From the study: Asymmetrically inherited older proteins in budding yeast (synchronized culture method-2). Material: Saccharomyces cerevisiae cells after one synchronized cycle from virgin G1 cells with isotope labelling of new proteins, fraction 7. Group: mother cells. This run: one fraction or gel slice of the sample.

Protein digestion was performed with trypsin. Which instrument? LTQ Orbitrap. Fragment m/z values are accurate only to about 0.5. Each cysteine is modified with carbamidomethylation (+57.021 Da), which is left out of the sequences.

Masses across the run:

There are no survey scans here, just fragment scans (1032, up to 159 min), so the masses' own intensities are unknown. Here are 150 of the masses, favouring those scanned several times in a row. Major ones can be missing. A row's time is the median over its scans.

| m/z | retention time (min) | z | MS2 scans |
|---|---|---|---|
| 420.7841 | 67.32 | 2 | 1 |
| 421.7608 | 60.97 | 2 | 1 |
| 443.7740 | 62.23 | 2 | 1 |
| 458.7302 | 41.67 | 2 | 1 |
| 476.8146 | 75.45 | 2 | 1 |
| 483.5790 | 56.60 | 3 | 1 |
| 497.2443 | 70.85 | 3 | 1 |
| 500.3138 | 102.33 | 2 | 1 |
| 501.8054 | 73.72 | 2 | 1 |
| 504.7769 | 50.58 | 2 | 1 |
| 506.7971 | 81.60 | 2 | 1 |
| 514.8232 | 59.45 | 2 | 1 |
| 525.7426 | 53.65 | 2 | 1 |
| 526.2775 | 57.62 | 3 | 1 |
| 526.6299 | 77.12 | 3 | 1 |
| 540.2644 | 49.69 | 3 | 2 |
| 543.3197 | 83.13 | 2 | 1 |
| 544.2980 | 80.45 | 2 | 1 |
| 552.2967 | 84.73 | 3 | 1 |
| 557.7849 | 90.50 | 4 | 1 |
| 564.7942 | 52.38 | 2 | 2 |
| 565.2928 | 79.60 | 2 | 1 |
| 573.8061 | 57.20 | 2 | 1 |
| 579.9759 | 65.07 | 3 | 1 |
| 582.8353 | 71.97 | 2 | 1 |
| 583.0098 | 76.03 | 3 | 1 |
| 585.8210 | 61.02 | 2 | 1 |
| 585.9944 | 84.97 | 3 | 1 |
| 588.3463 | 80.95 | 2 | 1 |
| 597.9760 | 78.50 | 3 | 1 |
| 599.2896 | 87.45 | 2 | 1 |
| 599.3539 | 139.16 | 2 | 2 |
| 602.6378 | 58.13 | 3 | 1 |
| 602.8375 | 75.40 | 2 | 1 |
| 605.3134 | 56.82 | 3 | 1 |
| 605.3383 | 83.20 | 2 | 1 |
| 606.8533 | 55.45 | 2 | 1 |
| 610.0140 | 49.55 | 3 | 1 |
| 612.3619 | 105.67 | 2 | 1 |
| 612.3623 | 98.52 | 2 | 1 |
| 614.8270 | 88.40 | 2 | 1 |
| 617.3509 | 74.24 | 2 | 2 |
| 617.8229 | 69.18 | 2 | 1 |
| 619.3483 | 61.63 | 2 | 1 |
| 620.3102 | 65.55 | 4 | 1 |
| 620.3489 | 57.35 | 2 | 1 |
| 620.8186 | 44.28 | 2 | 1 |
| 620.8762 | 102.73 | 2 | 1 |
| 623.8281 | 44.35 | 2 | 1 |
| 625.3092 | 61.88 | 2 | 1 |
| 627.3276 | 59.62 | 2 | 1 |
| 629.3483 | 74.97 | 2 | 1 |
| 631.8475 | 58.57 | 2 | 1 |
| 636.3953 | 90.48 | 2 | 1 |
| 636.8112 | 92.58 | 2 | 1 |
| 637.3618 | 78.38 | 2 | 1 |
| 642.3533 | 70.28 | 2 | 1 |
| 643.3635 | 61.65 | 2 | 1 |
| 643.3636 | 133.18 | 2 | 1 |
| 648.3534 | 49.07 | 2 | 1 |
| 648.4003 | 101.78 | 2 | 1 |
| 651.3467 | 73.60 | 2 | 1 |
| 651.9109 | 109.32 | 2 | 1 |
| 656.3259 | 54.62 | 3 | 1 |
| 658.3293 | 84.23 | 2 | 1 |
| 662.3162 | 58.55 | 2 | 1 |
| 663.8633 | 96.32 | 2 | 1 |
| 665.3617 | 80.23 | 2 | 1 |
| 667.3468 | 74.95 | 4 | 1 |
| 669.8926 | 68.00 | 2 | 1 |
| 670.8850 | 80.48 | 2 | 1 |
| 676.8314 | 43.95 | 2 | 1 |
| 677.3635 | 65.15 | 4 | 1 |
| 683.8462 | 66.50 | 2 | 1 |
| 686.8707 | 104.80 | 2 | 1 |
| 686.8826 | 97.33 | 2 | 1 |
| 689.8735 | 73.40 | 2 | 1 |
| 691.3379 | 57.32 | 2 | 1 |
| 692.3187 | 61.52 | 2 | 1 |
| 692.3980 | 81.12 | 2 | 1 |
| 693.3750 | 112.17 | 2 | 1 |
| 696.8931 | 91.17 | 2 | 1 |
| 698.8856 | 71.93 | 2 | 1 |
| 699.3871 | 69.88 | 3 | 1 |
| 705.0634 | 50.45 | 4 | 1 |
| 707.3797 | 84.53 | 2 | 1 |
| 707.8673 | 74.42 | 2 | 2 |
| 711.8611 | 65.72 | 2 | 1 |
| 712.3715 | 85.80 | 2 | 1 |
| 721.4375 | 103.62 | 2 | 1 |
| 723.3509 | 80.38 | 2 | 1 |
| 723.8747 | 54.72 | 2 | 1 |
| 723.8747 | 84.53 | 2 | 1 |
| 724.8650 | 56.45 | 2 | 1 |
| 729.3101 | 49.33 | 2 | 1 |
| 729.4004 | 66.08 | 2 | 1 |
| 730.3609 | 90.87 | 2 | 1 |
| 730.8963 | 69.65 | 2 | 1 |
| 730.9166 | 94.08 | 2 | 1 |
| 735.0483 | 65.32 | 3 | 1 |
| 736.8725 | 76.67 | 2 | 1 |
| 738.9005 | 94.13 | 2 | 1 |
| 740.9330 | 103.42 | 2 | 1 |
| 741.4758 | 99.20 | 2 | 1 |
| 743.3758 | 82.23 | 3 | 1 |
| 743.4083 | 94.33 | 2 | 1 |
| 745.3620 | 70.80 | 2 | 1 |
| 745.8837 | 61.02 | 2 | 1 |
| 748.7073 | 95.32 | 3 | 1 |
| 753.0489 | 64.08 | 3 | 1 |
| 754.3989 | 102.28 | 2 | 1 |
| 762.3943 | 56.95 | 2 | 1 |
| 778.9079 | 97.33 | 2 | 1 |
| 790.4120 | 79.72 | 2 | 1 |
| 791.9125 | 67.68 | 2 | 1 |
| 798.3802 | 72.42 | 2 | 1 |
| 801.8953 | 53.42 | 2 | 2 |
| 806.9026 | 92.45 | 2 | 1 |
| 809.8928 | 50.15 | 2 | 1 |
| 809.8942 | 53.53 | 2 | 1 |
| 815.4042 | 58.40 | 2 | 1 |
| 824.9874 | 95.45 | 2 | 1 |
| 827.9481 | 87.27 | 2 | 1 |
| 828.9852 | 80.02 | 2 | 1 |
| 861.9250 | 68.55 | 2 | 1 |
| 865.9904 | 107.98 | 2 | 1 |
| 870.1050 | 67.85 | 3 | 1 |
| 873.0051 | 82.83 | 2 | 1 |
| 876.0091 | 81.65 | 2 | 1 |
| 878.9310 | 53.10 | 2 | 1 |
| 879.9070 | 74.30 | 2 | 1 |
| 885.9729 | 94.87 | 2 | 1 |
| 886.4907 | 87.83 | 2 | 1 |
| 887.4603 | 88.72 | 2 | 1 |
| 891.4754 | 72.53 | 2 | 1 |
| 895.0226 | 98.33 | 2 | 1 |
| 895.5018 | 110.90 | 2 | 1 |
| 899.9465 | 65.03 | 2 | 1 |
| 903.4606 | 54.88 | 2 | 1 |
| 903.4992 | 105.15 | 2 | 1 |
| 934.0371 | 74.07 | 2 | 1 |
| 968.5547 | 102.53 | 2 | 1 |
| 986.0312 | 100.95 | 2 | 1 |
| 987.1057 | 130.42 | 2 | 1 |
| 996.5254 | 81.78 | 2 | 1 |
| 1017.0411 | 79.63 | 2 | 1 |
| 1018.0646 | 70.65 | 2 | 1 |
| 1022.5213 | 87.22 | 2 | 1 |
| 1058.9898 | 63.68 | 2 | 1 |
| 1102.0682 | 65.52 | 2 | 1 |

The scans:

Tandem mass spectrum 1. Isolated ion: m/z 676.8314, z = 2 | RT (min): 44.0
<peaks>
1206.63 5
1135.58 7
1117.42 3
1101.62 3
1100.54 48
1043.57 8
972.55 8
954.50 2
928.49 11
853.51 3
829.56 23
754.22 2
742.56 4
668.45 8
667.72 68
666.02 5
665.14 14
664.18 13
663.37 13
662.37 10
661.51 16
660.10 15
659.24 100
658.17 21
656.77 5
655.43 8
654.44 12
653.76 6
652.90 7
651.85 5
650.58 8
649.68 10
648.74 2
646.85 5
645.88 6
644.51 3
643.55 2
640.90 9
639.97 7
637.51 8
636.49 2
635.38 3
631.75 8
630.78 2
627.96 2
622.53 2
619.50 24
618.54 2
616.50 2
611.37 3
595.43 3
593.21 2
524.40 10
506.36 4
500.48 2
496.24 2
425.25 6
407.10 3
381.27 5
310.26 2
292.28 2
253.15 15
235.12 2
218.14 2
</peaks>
Proposed sequence: DHGDVSNQLYAK[Label:13C(6)]
Reliability: almost certain, 99%
Also possible: none close
Protein: V-type proton ATPase subunit B (VMA2, P16140)
Fragment ions: 500.48 (y_4) | 742.56 (y_6) | 829.56 (y_7) | 928.49 (y_8) | 1043.57 (y_9) | 1100.54 (y_10) | 619.50 (y_11^2) | 253.15 (b_2) | 310.26 (b_3) | 425.25 (b_4) | 524.40 (b_5) | 853.51 (b_8) | 235.12 (b_2-18) | 292.28 (b_3-18) | 407.10 (b_4-18) | 506.36 (b_5-18) | 593.21 (b_6-18) | 496.24 (a_5) | 667.72 (precursor-18^2)

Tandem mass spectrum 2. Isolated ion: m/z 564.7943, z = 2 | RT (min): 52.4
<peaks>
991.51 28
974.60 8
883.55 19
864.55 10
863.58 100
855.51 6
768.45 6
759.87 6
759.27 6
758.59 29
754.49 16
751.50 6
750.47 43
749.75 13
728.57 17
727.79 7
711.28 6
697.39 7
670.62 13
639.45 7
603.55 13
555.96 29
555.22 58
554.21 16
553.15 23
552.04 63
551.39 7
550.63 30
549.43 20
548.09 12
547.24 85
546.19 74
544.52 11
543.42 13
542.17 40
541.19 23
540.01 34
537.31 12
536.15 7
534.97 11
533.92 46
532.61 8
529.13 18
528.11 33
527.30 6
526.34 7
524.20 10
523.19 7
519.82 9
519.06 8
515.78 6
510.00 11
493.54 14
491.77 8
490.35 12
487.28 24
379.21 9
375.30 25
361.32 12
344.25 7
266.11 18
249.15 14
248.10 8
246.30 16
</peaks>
Proposed sequence: HQIFLDEAR
Reliability: almost certain, 99%
Also possible: none close
Protein: Cytosolic neutral trehalase (NTH1, P32356) (or a close relative)
Fragment ions: 246.30 (y_2) | 375.30 (y_3) | 490.35 (y_4) | 603.55 (y_5) | 750.47 (y_6) | 863.58 (y_7) | 991.51 (y_8) | 266.11 (b_2) | 379.21 (b_3) | 526.34 (b_4) | 639.45 (b_5) | 754.49 (b_6) | 883.55 (b_7) | 974.60 (y_8-17) | 248.10 (b_2-18) | 249.15 (b_2-17) | 361.32 (b_3-18) | 855.51 (a_7) | 555.96 (precursor-18^2) | 751.50 (y_6 13C) | 864.55 (y_7 13C)

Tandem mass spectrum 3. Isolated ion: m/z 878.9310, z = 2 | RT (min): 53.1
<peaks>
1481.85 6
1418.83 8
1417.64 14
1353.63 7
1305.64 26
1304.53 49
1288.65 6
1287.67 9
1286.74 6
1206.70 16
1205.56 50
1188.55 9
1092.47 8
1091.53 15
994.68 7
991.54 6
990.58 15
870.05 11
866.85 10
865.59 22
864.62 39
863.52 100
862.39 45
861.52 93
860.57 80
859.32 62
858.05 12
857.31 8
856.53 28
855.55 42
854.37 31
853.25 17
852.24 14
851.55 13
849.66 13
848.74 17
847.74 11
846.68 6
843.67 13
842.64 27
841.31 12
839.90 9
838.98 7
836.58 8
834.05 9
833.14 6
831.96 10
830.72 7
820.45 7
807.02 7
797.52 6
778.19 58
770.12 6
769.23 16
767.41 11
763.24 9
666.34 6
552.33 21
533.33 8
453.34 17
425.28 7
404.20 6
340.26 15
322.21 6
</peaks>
Proposed sequence: MAHIVNTINTEEGAEK
Reliability: almost certain, 99%
Also possible: none close
Protein: Nucleolar complex protein 14 (NOP14, Q99207)
Fragment ions: 404.20 (y_4) | 533.33 (y_5) | 763.24 (y_7) | 990.58 (y_9) | 1091.53 (y_10) | 1205.56 (y_11) | 1304.53 (y_12) | 1417.64 (y_13) | 778.19 (y_14^2) | 340.26 (b_3) | 453.34 (b_4) | 552.33 (b_5) | 666.34 (b_6) | 767.41 (b_7) | 994.68 (b_9) | 1353.63 (b_12) | 1481.85 (b_14) | 1188.55 (y_11-17) | 1286.74 (y_12-18) | 1287.67 (y_12-17) | 322.21 (b_3-18) | 863.52 (b_8-17) | 425.28 (a_4) | 870.05 (precursor-18^2) | 864.62 (b_8-17 13C) | 991.54 (y_9 13C) | 1092.47 (y_10 13C) | 1288.65 (y_12-17 13C) | 1305.64 (y_12 13C) | 1418.83 (y_13 13C)

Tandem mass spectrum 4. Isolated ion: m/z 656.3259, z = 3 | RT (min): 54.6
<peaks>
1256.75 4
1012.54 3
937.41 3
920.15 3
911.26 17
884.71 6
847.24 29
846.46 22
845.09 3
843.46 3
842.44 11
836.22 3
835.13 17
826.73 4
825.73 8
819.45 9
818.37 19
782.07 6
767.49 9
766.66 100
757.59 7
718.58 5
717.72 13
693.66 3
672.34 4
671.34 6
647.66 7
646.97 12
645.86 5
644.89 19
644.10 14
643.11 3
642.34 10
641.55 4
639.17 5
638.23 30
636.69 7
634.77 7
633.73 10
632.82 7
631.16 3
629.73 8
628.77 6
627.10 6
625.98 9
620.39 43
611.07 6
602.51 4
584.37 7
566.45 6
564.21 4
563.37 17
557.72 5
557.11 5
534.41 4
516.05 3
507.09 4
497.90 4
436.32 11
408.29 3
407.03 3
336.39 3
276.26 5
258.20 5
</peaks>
Proposed sequence: AQVHPPPDSTLFHEEEK[Label:13C(6)]
Reliability: almost certain, 99%
Also possible: none close
Protein: Tricalbin-3 (TCB3, Q03640)
Fragment ions: 937.41 (y_7) | 620.39 (y_10^2) | 717.72 (y_12^2) | 766.66 (y_13^2) | 835.13 (y_14^2) | 884.71 (y_15^2) | 436.32 (b_4) | 842.44 (b_8) | 563.37 (y_9^2 or b_11-18^2)

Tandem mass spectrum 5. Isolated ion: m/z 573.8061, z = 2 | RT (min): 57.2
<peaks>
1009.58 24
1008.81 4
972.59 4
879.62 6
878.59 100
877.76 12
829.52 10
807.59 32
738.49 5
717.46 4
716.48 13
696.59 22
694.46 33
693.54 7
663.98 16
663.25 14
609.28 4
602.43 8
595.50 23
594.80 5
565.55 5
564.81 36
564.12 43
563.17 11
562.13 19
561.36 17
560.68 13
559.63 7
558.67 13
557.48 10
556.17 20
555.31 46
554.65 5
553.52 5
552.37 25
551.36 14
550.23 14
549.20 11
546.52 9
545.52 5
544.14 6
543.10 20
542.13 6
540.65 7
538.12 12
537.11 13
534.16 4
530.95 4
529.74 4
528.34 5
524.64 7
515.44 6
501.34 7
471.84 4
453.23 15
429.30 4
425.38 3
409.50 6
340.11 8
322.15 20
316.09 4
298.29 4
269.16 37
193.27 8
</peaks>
Proposed sequence: HMAIVGELDR[Label:13C(6)]
Reliability: almost certain, 99%
Also possible: none close
Protein: Vacuolar protein sorting-associated protein 45 (VPS45, P38932)
Fragment ions: 595.50 (y_5) | 298.29 (y_5^2) | 694.46 (y_6) | 807.59 (y_7) | 878.59 (y_8) | 1009.58 (y_9) | 269.16 (b_2) | 340.11 (b_3) | 453.23 (b_4) | 552.37 (b_5) | 609.28 (b_6) | 738.49 (b_7) | 322.15 (b_3-18) | 425.38 (a_4) | 564.81 (precursor-18^2) | 553.52 (b_5 13C) | 879.62 (y_8 13C)

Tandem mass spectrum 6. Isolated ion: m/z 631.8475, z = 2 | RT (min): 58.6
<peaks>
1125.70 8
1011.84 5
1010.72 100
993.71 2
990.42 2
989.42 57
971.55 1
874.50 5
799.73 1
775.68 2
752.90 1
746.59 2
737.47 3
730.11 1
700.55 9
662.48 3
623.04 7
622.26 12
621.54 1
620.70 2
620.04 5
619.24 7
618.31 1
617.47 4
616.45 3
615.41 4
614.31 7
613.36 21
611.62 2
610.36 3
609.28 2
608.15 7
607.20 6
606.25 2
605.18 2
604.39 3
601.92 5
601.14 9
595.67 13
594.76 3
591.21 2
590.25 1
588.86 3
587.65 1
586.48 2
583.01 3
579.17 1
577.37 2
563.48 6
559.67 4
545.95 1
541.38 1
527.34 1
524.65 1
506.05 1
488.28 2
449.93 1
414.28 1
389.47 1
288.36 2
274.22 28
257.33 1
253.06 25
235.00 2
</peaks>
Proposed sequence: HDPNVVLVDVR
Reliability: almost certain, 99%
Also possible: none close
Protein: Thiosulfate:glutathione sulfurtransferase (RDL1, Q12305)
Fragment ions: 274.22 (y_2) | 601.14 (y_5) | 700.55 (y_6) | 1010.72 (y_9) | 1125.70 (y_10) | 253.06 (b_2) | 662.48 (b_6) | 874.50 (b_8) | 989.42 (b_9) | 993.71 (y_9-17) | 235.00 (b_2-18) | 990.42 (b_9 13C) | 1011.84 (y_9 13C)

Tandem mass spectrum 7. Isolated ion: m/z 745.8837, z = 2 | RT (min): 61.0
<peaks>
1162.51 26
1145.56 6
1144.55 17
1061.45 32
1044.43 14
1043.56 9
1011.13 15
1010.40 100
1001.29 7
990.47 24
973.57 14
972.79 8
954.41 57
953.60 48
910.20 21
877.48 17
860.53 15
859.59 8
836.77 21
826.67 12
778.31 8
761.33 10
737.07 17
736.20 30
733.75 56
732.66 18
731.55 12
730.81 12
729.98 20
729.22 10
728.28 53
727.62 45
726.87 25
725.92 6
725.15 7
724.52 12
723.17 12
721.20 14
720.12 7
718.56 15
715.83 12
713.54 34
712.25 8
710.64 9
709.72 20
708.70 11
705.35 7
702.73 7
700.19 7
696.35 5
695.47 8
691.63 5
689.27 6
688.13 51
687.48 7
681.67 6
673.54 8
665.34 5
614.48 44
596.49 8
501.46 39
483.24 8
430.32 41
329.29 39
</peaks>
Proposed sequence: YDNSGQIVIATPGR
Reliability: almost certain, 99%
Also possible: none close
Protein: ATP-dependent RNA helicase MAK5 (MAK5, P38112)
Fragment ions: 329.29 (y_3) | 430.32 (y_4) | 501.46 (y_5) | 614.48 (y_6) | 713.54 (y_7) | 826.67 (y_8) | 954.41 (y_9) | 665.34 (b_6) | 778.31 (b_7) | 877.48 (b_8) | 990.47 (b_9) | 1061.45 (b_10) | 1162.51 (b_11) | 596.49 (y_6-18) | 695.47 (y_7-18) | 761.33 (b_7-17) | 859.59 (b_8-18) | 860.53 (b_8-17) | 973.57 (b_9-17) | 1043.56 (b_10-18) | 1144.55 (b_11-18)

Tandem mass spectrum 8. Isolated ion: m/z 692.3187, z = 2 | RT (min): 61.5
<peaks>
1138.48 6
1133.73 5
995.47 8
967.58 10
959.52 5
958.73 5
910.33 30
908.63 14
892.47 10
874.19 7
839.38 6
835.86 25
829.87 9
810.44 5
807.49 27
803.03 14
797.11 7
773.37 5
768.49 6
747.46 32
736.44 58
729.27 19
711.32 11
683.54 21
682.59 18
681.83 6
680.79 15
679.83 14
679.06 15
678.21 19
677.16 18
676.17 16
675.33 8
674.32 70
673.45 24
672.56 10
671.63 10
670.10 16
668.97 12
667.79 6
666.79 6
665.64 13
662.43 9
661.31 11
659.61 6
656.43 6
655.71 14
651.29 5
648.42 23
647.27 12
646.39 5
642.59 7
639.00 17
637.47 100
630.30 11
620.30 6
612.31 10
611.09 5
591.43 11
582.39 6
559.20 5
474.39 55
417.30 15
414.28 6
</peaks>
Proposed sequence: SDWSTAVYGGNAR
Reliability: almost certain, 99%
Also possible: none close
Protein: Regulation of enolase protein 1 (REE1, P40893)
Fragment ions: 417.30 (y_4) | 474.39 (y_5) | 637.47 (y_6) | 736.44 (y_7) | 807.49 (y_8) | 908.63 (y_9) | 995.47 (y_10) | 591.43 (y_11^2) | 648.42 (b_6) | 747.46 (b_7) | 910.33 (b_8) | 967.58 (b_9) | 1138.48 (b_11) | 559.20 (b_5-18) | 630.30 (b_6-18) | 892.47 (b_8-18) | 683.54 (precursor-18^2)

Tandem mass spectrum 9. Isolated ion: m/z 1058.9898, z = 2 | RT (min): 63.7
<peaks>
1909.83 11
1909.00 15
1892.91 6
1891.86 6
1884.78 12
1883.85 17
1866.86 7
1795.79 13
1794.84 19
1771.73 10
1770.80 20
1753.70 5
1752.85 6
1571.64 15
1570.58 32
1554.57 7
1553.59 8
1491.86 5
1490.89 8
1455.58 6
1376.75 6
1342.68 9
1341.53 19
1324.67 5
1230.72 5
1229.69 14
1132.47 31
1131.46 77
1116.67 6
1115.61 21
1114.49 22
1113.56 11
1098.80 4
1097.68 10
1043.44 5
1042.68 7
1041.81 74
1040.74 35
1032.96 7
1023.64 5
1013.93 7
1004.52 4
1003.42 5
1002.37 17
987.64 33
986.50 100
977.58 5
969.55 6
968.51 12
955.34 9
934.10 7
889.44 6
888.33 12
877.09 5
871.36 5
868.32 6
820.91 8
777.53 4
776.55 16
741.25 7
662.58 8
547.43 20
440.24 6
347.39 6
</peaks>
Proposed sequence: HANSGCNFNEPINDSIISK
Reliability: almost certain, 98%
Also possible: none close
Protein: Histone deacetylase HDA1 (HDA1, P53973)
Fragment ions: 347.39 (y_3) | 547.43 (y_5) | 776.55 (y_7) | 986.50 (y_9) | 1115.61 (y_10) | 1229.69 (y_11) | 1376.75 (y_12) | 1490.89 (y_13) | 1794.84 (y_16) | 1909.00 (y_17) | 955.34 (y_17^2) | 741.25 (b_7) | 888.33 (b_8) | 1002.37 (b_9) | 1131.46 (b_10) | 1341.53 (b_12) | 1455.58 (b_13) | 1570.58 (b_14) | 1770.80 (b_16) | 1883.85 (b_17) | 968.51 (y_9-18) | 1097.68 (y_10-18) | 1891.86 (y_17-17) | 871.36 (b_8-17) | 1113.56 (b_10-18) | 1114.49 (b_10-17) | 1324.67 (b_12-17) | 1553.59 (b_14-17) | 1752.85 (b_16-18) | 1866.86 (b_17-17) | 777.53 (y_7 13C) | 987.64 (y_9 13C) | 1003.42 (b_9 13C) | 1098.80 (y_10-18 13C) | 1116.67 (y_10 13C) | 1132.47 (b_10 13C) | 1230.72 (y_11 13C) | 1342.68 (b_12 13C) | 1491.86 (y_13 13C) | 1554.57 (b_14-17 13C) | 1571.64 (b_14 13C) | 1771.73 (b_16 13C) | 1795.79 (y_16 13C) | 1884.78 (b_17 13C) | 1892.91 (y_17-17 13C) | 1909.83 (y_17 13C)

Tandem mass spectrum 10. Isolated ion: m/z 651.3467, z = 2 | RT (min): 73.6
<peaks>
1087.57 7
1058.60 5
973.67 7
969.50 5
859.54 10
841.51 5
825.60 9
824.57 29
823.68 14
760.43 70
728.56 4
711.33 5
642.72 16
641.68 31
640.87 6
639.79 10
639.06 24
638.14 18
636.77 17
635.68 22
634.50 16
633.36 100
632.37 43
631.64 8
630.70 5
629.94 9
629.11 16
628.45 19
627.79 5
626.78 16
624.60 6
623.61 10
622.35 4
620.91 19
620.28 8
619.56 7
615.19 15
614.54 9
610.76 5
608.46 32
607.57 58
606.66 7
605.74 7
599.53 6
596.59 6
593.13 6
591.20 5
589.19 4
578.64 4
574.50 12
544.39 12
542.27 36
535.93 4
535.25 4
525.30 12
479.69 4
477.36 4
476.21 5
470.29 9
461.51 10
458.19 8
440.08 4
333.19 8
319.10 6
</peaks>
Proposed sequence: DVNNVWIQSVK
Reliability: almost certain, 99%
Also possible: none close
Protein: Oxysterol-binding protein homolog 1 (SWH1, P35845)
Fragment ions: 333.19 (y_3) | 461.51 (y_4) | 574.50 (y_5) | 760.43 (y_6) | 859.54 (y_7) | 973.67 (y_8) | 1087.57 (y_9) | 544.39 (y_9^2) | 542.27 (b_5) | 728.56 (b_6) | 969.50 (b_8) | 525.30 (b_5-17) | 711.33 (b_6-17) | 824.57 (b_7-17) | 825.60 (b_7-17 13C)

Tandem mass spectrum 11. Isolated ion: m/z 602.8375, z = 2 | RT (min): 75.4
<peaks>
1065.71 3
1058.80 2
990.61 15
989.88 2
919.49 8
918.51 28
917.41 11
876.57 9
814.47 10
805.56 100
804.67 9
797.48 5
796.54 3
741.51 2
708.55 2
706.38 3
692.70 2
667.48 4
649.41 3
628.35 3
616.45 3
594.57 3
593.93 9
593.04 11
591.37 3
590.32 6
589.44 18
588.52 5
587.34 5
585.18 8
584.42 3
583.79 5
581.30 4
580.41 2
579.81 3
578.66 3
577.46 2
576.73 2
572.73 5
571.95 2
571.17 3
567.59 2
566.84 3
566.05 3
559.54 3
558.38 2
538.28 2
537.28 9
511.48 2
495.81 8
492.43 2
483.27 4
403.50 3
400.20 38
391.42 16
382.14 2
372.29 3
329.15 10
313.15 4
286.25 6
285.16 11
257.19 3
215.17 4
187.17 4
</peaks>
Proposed sequence: DVNAPLPTPFK[Label:13C(6)]
Reliability: more likely than not, 65%
Also possible: none close
Protein: 26S proteasome regulatory subunit RPN2 (RPN2, P32565), if the peptide is right
Fragment ions: 805.56 (y_7) | 876.57 (y_8) | 990.61 (y_9) | 495.81 (y_9^2) | 215.17 (b_2) | 329.15 (b_3) | 400.20 (b_4) | 577.46 (y_5-18) | 187.17 (a_2) | 372.29 (a_4)

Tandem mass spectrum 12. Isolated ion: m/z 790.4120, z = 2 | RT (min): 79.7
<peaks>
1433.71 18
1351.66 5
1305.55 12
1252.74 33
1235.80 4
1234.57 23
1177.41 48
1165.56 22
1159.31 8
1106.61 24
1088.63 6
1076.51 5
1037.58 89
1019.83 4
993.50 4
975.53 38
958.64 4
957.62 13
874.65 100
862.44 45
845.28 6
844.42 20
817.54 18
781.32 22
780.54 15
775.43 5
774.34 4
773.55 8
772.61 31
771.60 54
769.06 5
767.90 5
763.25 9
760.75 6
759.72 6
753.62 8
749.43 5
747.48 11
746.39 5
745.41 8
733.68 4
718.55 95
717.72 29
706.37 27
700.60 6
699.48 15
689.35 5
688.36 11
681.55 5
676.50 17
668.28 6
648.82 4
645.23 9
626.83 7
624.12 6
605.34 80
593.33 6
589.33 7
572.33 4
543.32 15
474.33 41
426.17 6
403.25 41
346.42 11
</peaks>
Proposed sequence: IDVSQYGVIMAGAQK
Reliability: almost certain, 99%
Also possible: none close
Protein: Phosphoserine aminotransferase (SER1, P33330)
Fragment ions: 346.42 (y_3) | 403.25 (y_4) | 474.33 (y_5) | 605.34 (y_6) | 718.55 (y_7) | 817.54 (y_8) | 874.65 (y_9) | 1037.58 (y_10) | 1165.56 (y_11) | 1252.74 (y_12) | 626.83 (y_12^2) | 1351.66 (y_13) | 676.50 (y_13^2) | 543.32 (b_5) | 706.37 (b_6) | 763.25 (b_7) | 862.44 (b_8) | 975.53 (b_9) | 1106.61 (b_10) | 1234.57 (b_12) | 1305.55 (b_13) | 1433.71 (b_14) | 688.36 (b_6-18) | 745.41 (b_7-18) | 844.42 (b_8-18) | 957.62 (b_9-18) | 1088.63 (b_10-18) | 781.32 (precursor-18^2) | 845.28 (b_8-18 13C)

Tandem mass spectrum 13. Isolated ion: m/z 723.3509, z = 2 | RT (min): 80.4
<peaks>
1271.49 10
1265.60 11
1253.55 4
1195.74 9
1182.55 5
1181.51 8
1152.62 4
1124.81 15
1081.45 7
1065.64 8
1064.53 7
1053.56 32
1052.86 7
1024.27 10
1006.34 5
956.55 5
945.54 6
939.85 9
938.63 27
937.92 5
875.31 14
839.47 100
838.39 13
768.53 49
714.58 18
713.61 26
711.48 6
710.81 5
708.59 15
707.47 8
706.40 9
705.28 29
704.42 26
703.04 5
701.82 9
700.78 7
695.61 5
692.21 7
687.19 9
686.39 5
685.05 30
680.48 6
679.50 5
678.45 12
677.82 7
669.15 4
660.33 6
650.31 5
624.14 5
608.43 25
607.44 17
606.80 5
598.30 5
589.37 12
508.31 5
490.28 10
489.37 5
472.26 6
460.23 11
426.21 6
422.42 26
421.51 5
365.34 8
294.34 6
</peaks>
Proposed sequence: YSAADVACWGALR[Label:13C(6)]
Reliability: almost certain, 99%
Also possible: none close
Protein: Glutamate--tRNA ligase, cytoplasmic (GUS1, P46655)
Fragment ions: 365.34 (y_3) | 422.42 (y_4) | 608.43 (y_5) | 768.53 (y_6) | 839.47 (y_7) | 938.63 (y_8) | 1053.56 (y_9) | 1124.81 (y_10) | 1195.74 (y_11) | 508.31 (b_5) | 607.44 (b_6) | 678.45 (b_7) | 838.39 (b_8) | 1081.45 (b_10) | 1152.62 (b_11) | 1265.60 (b_12) | 490.28 (b_5-18) | 589.37 (b_6-18) | 660.33 (b_7-18) | 679.50 (b_7 13C)

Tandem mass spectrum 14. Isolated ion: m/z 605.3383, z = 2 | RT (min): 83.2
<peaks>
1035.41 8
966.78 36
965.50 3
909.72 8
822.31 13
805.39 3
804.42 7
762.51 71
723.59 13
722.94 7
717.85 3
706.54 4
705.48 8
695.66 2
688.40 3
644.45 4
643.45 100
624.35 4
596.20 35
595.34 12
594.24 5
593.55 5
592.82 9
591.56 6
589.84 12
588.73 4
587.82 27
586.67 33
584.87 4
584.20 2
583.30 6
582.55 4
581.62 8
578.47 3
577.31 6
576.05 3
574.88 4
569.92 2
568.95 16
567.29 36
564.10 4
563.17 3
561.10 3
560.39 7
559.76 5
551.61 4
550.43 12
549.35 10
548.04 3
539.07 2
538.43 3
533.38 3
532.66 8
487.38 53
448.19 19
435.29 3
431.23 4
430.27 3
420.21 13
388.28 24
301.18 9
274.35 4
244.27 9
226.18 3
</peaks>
Proposed sequence: DQGFLGVVNVR[Label:13C(6)]
Reliability: highly likely, 95%
Also possible: none close
Protein: E3 ubiquitin-protein ligase RSP5 (RSP5, P39940)
Fragment ions: 592.82 (y_5) | 762.51 (y_7) | 909.72 (y_8) | 966.78 (y_9) | 244.27 (b_2) | 301.18 (b_3) | 448.19 (b_4) | 226.18 (b_2-18) | 430.27 (b_4-18) | 431.23 (b_4-17) | 420.21 (a_4) | 596.20 (precursor-18^2)

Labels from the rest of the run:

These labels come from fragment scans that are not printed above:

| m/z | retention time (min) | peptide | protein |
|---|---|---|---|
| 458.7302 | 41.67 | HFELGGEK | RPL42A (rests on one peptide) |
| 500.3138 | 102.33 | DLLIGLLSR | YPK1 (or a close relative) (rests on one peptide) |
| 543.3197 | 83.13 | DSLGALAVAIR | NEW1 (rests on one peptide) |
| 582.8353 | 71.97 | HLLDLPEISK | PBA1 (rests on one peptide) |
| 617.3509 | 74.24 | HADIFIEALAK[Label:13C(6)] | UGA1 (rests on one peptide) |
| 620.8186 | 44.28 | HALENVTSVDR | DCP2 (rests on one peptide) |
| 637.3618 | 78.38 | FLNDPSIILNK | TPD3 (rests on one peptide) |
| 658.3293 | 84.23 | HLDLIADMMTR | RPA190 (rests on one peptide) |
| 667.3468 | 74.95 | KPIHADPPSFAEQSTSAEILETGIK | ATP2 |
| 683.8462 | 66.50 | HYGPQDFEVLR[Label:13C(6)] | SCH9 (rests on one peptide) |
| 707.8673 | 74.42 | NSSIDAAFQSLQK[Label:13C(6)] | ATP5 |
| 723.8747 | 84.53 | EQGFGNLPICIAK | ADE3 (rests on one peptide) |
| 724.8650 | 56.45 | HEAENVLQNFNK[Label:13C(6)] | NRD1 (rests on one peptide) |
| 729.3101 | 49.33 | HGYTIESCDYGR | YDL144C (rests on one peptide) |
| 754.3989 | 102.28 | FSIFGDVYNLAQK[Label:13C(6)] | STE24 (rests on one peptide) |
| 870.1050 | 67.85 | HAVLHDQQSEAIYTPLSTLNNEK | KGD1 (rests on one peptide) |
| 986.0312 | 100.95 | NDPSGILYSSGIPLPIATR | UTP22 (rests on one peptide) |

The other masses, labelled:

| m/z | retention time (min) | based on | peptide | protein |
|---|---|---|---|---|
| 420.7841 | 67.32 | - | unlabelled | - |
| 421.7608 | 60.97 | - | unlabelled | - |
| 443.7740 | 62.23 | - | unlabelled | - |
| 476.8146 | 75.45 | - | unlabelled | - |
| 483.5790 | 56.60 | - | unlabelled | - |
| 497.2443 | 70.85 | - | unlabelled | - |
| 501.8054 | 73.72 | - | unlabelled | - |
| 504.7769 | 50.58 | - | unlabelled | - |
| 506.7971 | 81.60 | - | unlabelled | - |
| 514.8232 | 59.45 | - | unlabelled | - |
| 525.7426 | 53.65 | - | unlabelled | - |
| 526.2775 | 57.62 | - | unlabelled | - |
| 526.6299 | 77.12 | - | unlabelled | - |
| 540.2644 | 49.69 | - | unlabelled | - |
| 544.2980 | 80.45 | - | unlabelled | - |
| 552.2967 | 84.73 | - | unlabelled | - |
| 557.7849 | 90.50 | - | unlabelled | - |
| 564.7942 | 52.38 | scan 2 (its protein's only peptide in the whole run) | HQIFLDEAR | NTH1 (or a close relative) (rests on one peptide) |
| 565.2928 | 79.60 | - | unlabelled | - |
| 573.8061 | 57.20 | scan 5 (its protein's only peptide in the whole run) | HMAIVGELDR[Label:13C(6)] | VPS45 (rests on one peptide) |
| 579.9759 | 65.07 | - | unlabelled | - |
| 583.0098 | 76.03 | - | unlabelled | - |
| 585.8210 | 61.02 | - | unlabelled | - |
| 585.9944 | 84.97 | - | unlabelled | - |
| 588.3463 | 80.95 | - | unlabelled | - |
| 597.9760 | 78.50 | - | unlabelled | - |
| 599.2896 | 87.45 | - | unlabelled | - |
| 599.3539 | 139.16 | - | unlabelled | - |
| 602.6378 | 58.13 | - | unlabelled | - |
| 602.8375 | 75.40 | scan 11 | DVNAPLPTPFK[Label:13C(6)] (uncertain) | RPN2, if the peptide is right |
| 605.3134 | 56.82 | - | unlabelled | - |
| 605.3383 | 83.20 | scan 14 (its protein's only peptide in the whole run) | DQGFLGVVNVR[Label:13C(6)] | RSP5 (rests on one peptide) |
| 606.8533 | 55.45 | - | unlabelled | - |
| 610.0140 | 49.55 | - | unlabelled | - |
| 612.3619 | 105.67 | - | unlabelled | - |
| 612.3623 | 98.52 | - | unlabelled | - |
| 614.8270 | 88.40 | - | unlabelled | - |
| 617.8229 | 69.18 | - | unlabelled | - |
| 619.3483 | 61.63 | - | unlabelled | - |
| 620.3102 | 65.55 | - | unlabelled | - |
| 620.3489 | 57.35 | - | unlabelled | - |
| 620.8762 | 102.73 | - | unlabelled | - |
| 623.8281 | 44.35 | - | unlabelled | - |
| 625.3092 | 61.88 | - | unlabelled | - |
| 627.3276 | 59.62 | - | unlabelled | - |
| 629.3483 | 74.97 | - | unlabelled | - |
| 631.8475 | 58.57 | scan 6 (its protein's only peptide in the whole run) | HDPNVVLVDVR | RDL1 (rests on one peptide) |
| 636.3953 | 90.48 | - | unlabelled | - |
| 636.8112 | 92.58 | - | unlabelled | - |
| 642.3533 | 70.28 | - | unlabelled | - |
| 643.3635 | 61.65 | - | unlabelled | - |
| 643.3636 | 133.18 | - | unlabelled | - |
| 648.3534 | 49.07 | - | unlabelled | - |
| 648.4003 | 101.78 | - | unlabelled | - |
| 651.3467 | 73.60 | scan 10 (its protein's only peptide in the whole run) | DVNNVWIQSVK | SWH1 (rests on one peptide) |
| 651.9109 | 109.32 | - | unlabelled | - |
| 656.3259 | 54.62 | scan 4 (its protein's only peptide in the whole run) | AQVHPPPDSTLFHEEEK[Label:13C(6)] | TCB3 (rests on one peptide) |
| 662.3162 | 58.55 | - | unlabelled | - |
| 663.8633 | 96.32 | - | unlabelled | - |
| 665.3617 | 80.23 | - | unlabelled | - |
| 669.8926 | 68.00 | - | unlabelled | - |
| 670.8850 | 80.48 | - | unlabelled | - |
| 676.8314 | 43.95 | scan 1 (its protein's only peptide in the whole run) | DHGDVSNQLYAK[Label:13C(6)] | VMA2 (rests on one peptide) |
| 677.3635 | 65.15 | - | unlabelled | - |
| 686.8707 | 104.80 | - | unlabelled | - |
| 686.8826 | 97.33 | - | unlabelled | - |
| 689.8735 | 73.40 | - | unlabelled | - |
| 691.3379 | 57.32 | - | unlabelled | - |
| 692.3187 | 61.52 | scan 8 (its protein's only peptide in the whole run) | SDWSTAVYGGNAR | REE1 (rests on one peptide) |
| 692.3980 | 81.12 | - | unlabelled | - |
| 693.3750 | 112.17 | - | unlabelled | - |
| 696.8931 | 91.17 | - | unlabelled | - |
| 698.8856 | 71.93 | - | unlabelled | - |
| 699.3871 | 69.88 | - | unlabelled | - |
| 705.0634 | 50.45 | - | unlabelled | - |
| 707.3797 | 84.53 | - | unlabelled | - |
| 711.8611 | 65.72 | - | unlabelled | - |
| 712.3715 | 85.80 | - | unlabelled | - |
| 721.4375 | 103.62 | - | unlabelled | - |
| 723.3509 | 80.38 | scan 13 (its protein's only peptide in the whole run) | YSAADVACWGALR[Label:13C(6)] | GUS1 (rests on one peptide) |
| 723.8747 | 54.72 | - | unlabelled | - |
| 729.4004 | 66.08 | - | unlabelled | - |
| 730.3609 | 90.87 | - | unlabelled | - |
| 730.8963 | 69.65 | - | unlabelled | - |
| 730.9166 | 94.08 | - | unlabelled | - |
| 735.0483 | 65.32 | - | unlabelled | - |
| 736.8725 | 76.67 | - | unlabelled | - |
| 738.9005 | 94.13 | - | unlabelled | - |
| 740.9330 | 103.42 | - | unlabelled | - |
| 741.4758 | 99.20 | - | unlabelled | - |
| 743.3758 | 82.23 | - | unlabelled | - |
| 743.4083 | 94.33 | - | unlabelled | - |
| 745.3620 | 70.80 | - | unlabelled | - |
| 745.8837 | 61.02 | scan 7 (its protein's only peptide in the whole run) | YDNSGQIVIATPGR | MAK5 (rests on one peptide) |
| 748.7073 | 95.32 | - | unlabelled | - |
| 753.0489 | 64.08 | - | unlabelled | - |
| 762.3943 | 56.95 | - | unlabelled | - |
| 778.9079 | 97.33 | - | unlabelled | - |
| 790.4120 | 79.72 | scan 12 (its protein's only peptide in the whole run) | IDVSQYGVIMAGAQK | SER1 (rests on one peptide) |
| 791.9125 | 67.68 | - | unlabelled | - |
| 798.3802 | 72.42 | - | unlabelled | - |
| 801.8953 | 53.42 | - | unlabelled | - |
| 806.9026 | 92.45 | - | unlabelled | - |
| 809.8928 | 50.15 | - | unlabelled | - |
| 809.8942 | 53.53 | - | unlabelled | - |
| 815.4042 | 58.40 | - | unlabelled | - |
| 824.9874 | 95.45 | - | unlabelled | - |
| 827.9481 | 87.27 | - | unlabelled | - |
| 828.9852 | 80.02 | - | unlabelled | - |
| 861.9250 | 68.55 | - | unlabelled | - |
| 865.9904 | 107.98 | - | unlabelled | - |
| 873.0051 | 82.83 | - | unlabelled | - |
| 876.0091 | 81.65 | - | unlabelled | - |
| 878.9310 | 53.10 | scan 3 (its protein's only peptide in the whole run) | MAHIVNTINTEEGAEK | NOP14 (rests on one peptide) |
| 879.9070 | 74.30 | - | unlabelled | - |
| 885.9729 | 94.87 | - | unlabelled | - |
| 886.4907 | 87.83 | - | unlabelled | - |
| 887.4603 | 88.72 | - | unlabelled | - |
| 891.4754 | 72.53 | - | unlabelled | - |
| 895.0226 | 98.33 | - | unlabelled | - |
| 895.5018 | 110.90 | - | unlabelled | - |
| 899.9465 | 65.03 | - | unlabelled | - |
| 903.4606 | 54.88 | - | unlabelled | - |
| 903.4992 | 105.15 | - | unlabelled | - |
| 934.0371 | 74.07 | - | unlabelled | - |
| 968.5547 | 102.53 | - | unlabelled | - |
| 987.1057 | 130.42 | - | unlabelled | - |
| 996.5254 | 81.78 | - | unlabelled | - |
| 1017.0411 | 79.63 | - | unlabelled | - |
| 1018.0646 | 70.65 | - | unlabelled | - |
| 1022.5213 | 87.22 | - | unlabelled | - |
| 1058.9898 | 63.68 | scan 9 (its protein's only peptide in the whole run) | HANSGCNFNEPINDSIISK | HDA1 (rests on one peptide) |
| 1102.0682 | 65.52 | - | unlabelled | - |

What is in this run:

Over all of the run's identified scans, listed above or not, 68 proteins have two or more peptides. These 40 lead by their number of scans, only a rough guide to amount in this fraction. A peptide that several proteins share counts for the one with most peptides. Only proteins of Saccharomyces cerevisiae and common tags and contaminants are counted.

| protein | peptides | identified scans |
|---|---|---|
| Phosphoglycerate kinase (PGK1, P00560) | 3 | 13 |
| 3-isopropylmalate dehydratase (LEU1, P07264) | 4 | 7 |
| Pyruvate decarboxylase isozyme 1 (PDC1, P06169) | 3 | 7 |
| Multifunctional protein URA2 (URA2, P07259) | 6 | 6 |
| Elongation factor 2 (EFT1, P32324) | 5 | 6 |
| ATP-dependent 6-phosphofructokinase subunit alpha (PFK1, P16861) | 4 | 5 |
| Ribosome-associated molecular chaperone SSB2 (SSB2, P40150) (or a close relative) | 3 | 5 |
| Glucose-6-phosphate 1-dehydrogenase (ZWF1, P11412) | 3 | 5 |
| ATP-dependent molecular chaperone HSC82 (HSC82, P15108) (or a close relative) | 3 | 5 |
| ATP synthase subunit alpha, mitochondrial (ATP1, P07251) | 4 | 4 |
| Small COPII coat GTPase SAR1 (SAR1, P20606) | 3 | 4 |
| Pyruvate kinase 1 (CDC19, P00549) | 3 | 4 |
| Non-selective voltage-gated ion channel 1 (POR1, P04840) | 3 | 4 |
| ATP synthase subunit beta, mitochondrial (ATP2, P00830) | 3 | 4 |
| ATP synthase subunit 5, mitochondrial (ATP5, P09457) | 2 | 4 |
| Glyceraldehyde-3-phosphate dehydrogenase 3 (TDH3, P00359) (or a close relative) | 2 | 4 |
| Cell wall mannoprotein HSP150 (HSP150, P32478) | 3 | 3 |
| Arginine--tRNA ligase, cytoplasmic (YDR341C, Q05506) | 3 | 3 |
| Chorismate synthase ARO2 (ARO2, P28777) | 3 | 3 |
| Elongation factor 3A (YEF3, P16521) | 3 | 3 |
| Heat shock protein 104 (HSP104, P31539) | 3 | 3 |
| Importin subunit beta-4 (KAP123, P40069) | 3 | 3 |
| Bifunctional purine biosynthesis protein ADE17 (ADE17, P38009) | 3 | 3 |
| Adenosylhomocysteinase (SAH1, P39954) | 3 | 3 |
| Dihydroxy-acid dehydratase, mitochondrial (ILV3, P39522) | 3 | 3 |
| Ketol-acid reductoisomerase, mitochondrial (ILV5, P06168) | 3 | 3 |
| Eukaryotic peptide chain release factor GTP-binding subunit (SUP35, P05453) | 2 | 3 |
| Heat shock protein SSA1 (SSA1, P10591) | 2 | 3 |
| Hexokinase-2 (HXK2, P04807) | 2 | 3 |
| Proliferating cell nuclear antigen (POL30, P15873) | 2 | 3 |
| Exportin-1 (CRM1, P30822) | 2 | 3 |
| Nucleoporin NUP159 (NUP159, P40477) | 2 | 3 |
| Large ribosomal subunit protein uL14A (RPL23A, P0CX41) | 2 | 3 |
| Glucose-6-phosphate isomerase (PGI1, P12709) | 2 | 3 |
| Elongation factor 1-alpha (TEF1, P02994) | 2 | 2 |
| Endoplasmic reticulum chaperone BiP (KAR2, P16474) | 2 | 2 |
| Saccharopepsin (PEP4, P07267) | 2 | 2 |
| Urea amidolyase (DUR1,2, P32528) | 2 | 2 |
| Fatty acid synthase subunit alpha (FAS2, P19097) | 2 | 2 |
| Midasin (MDN1, Q12019) | 2 | 2 |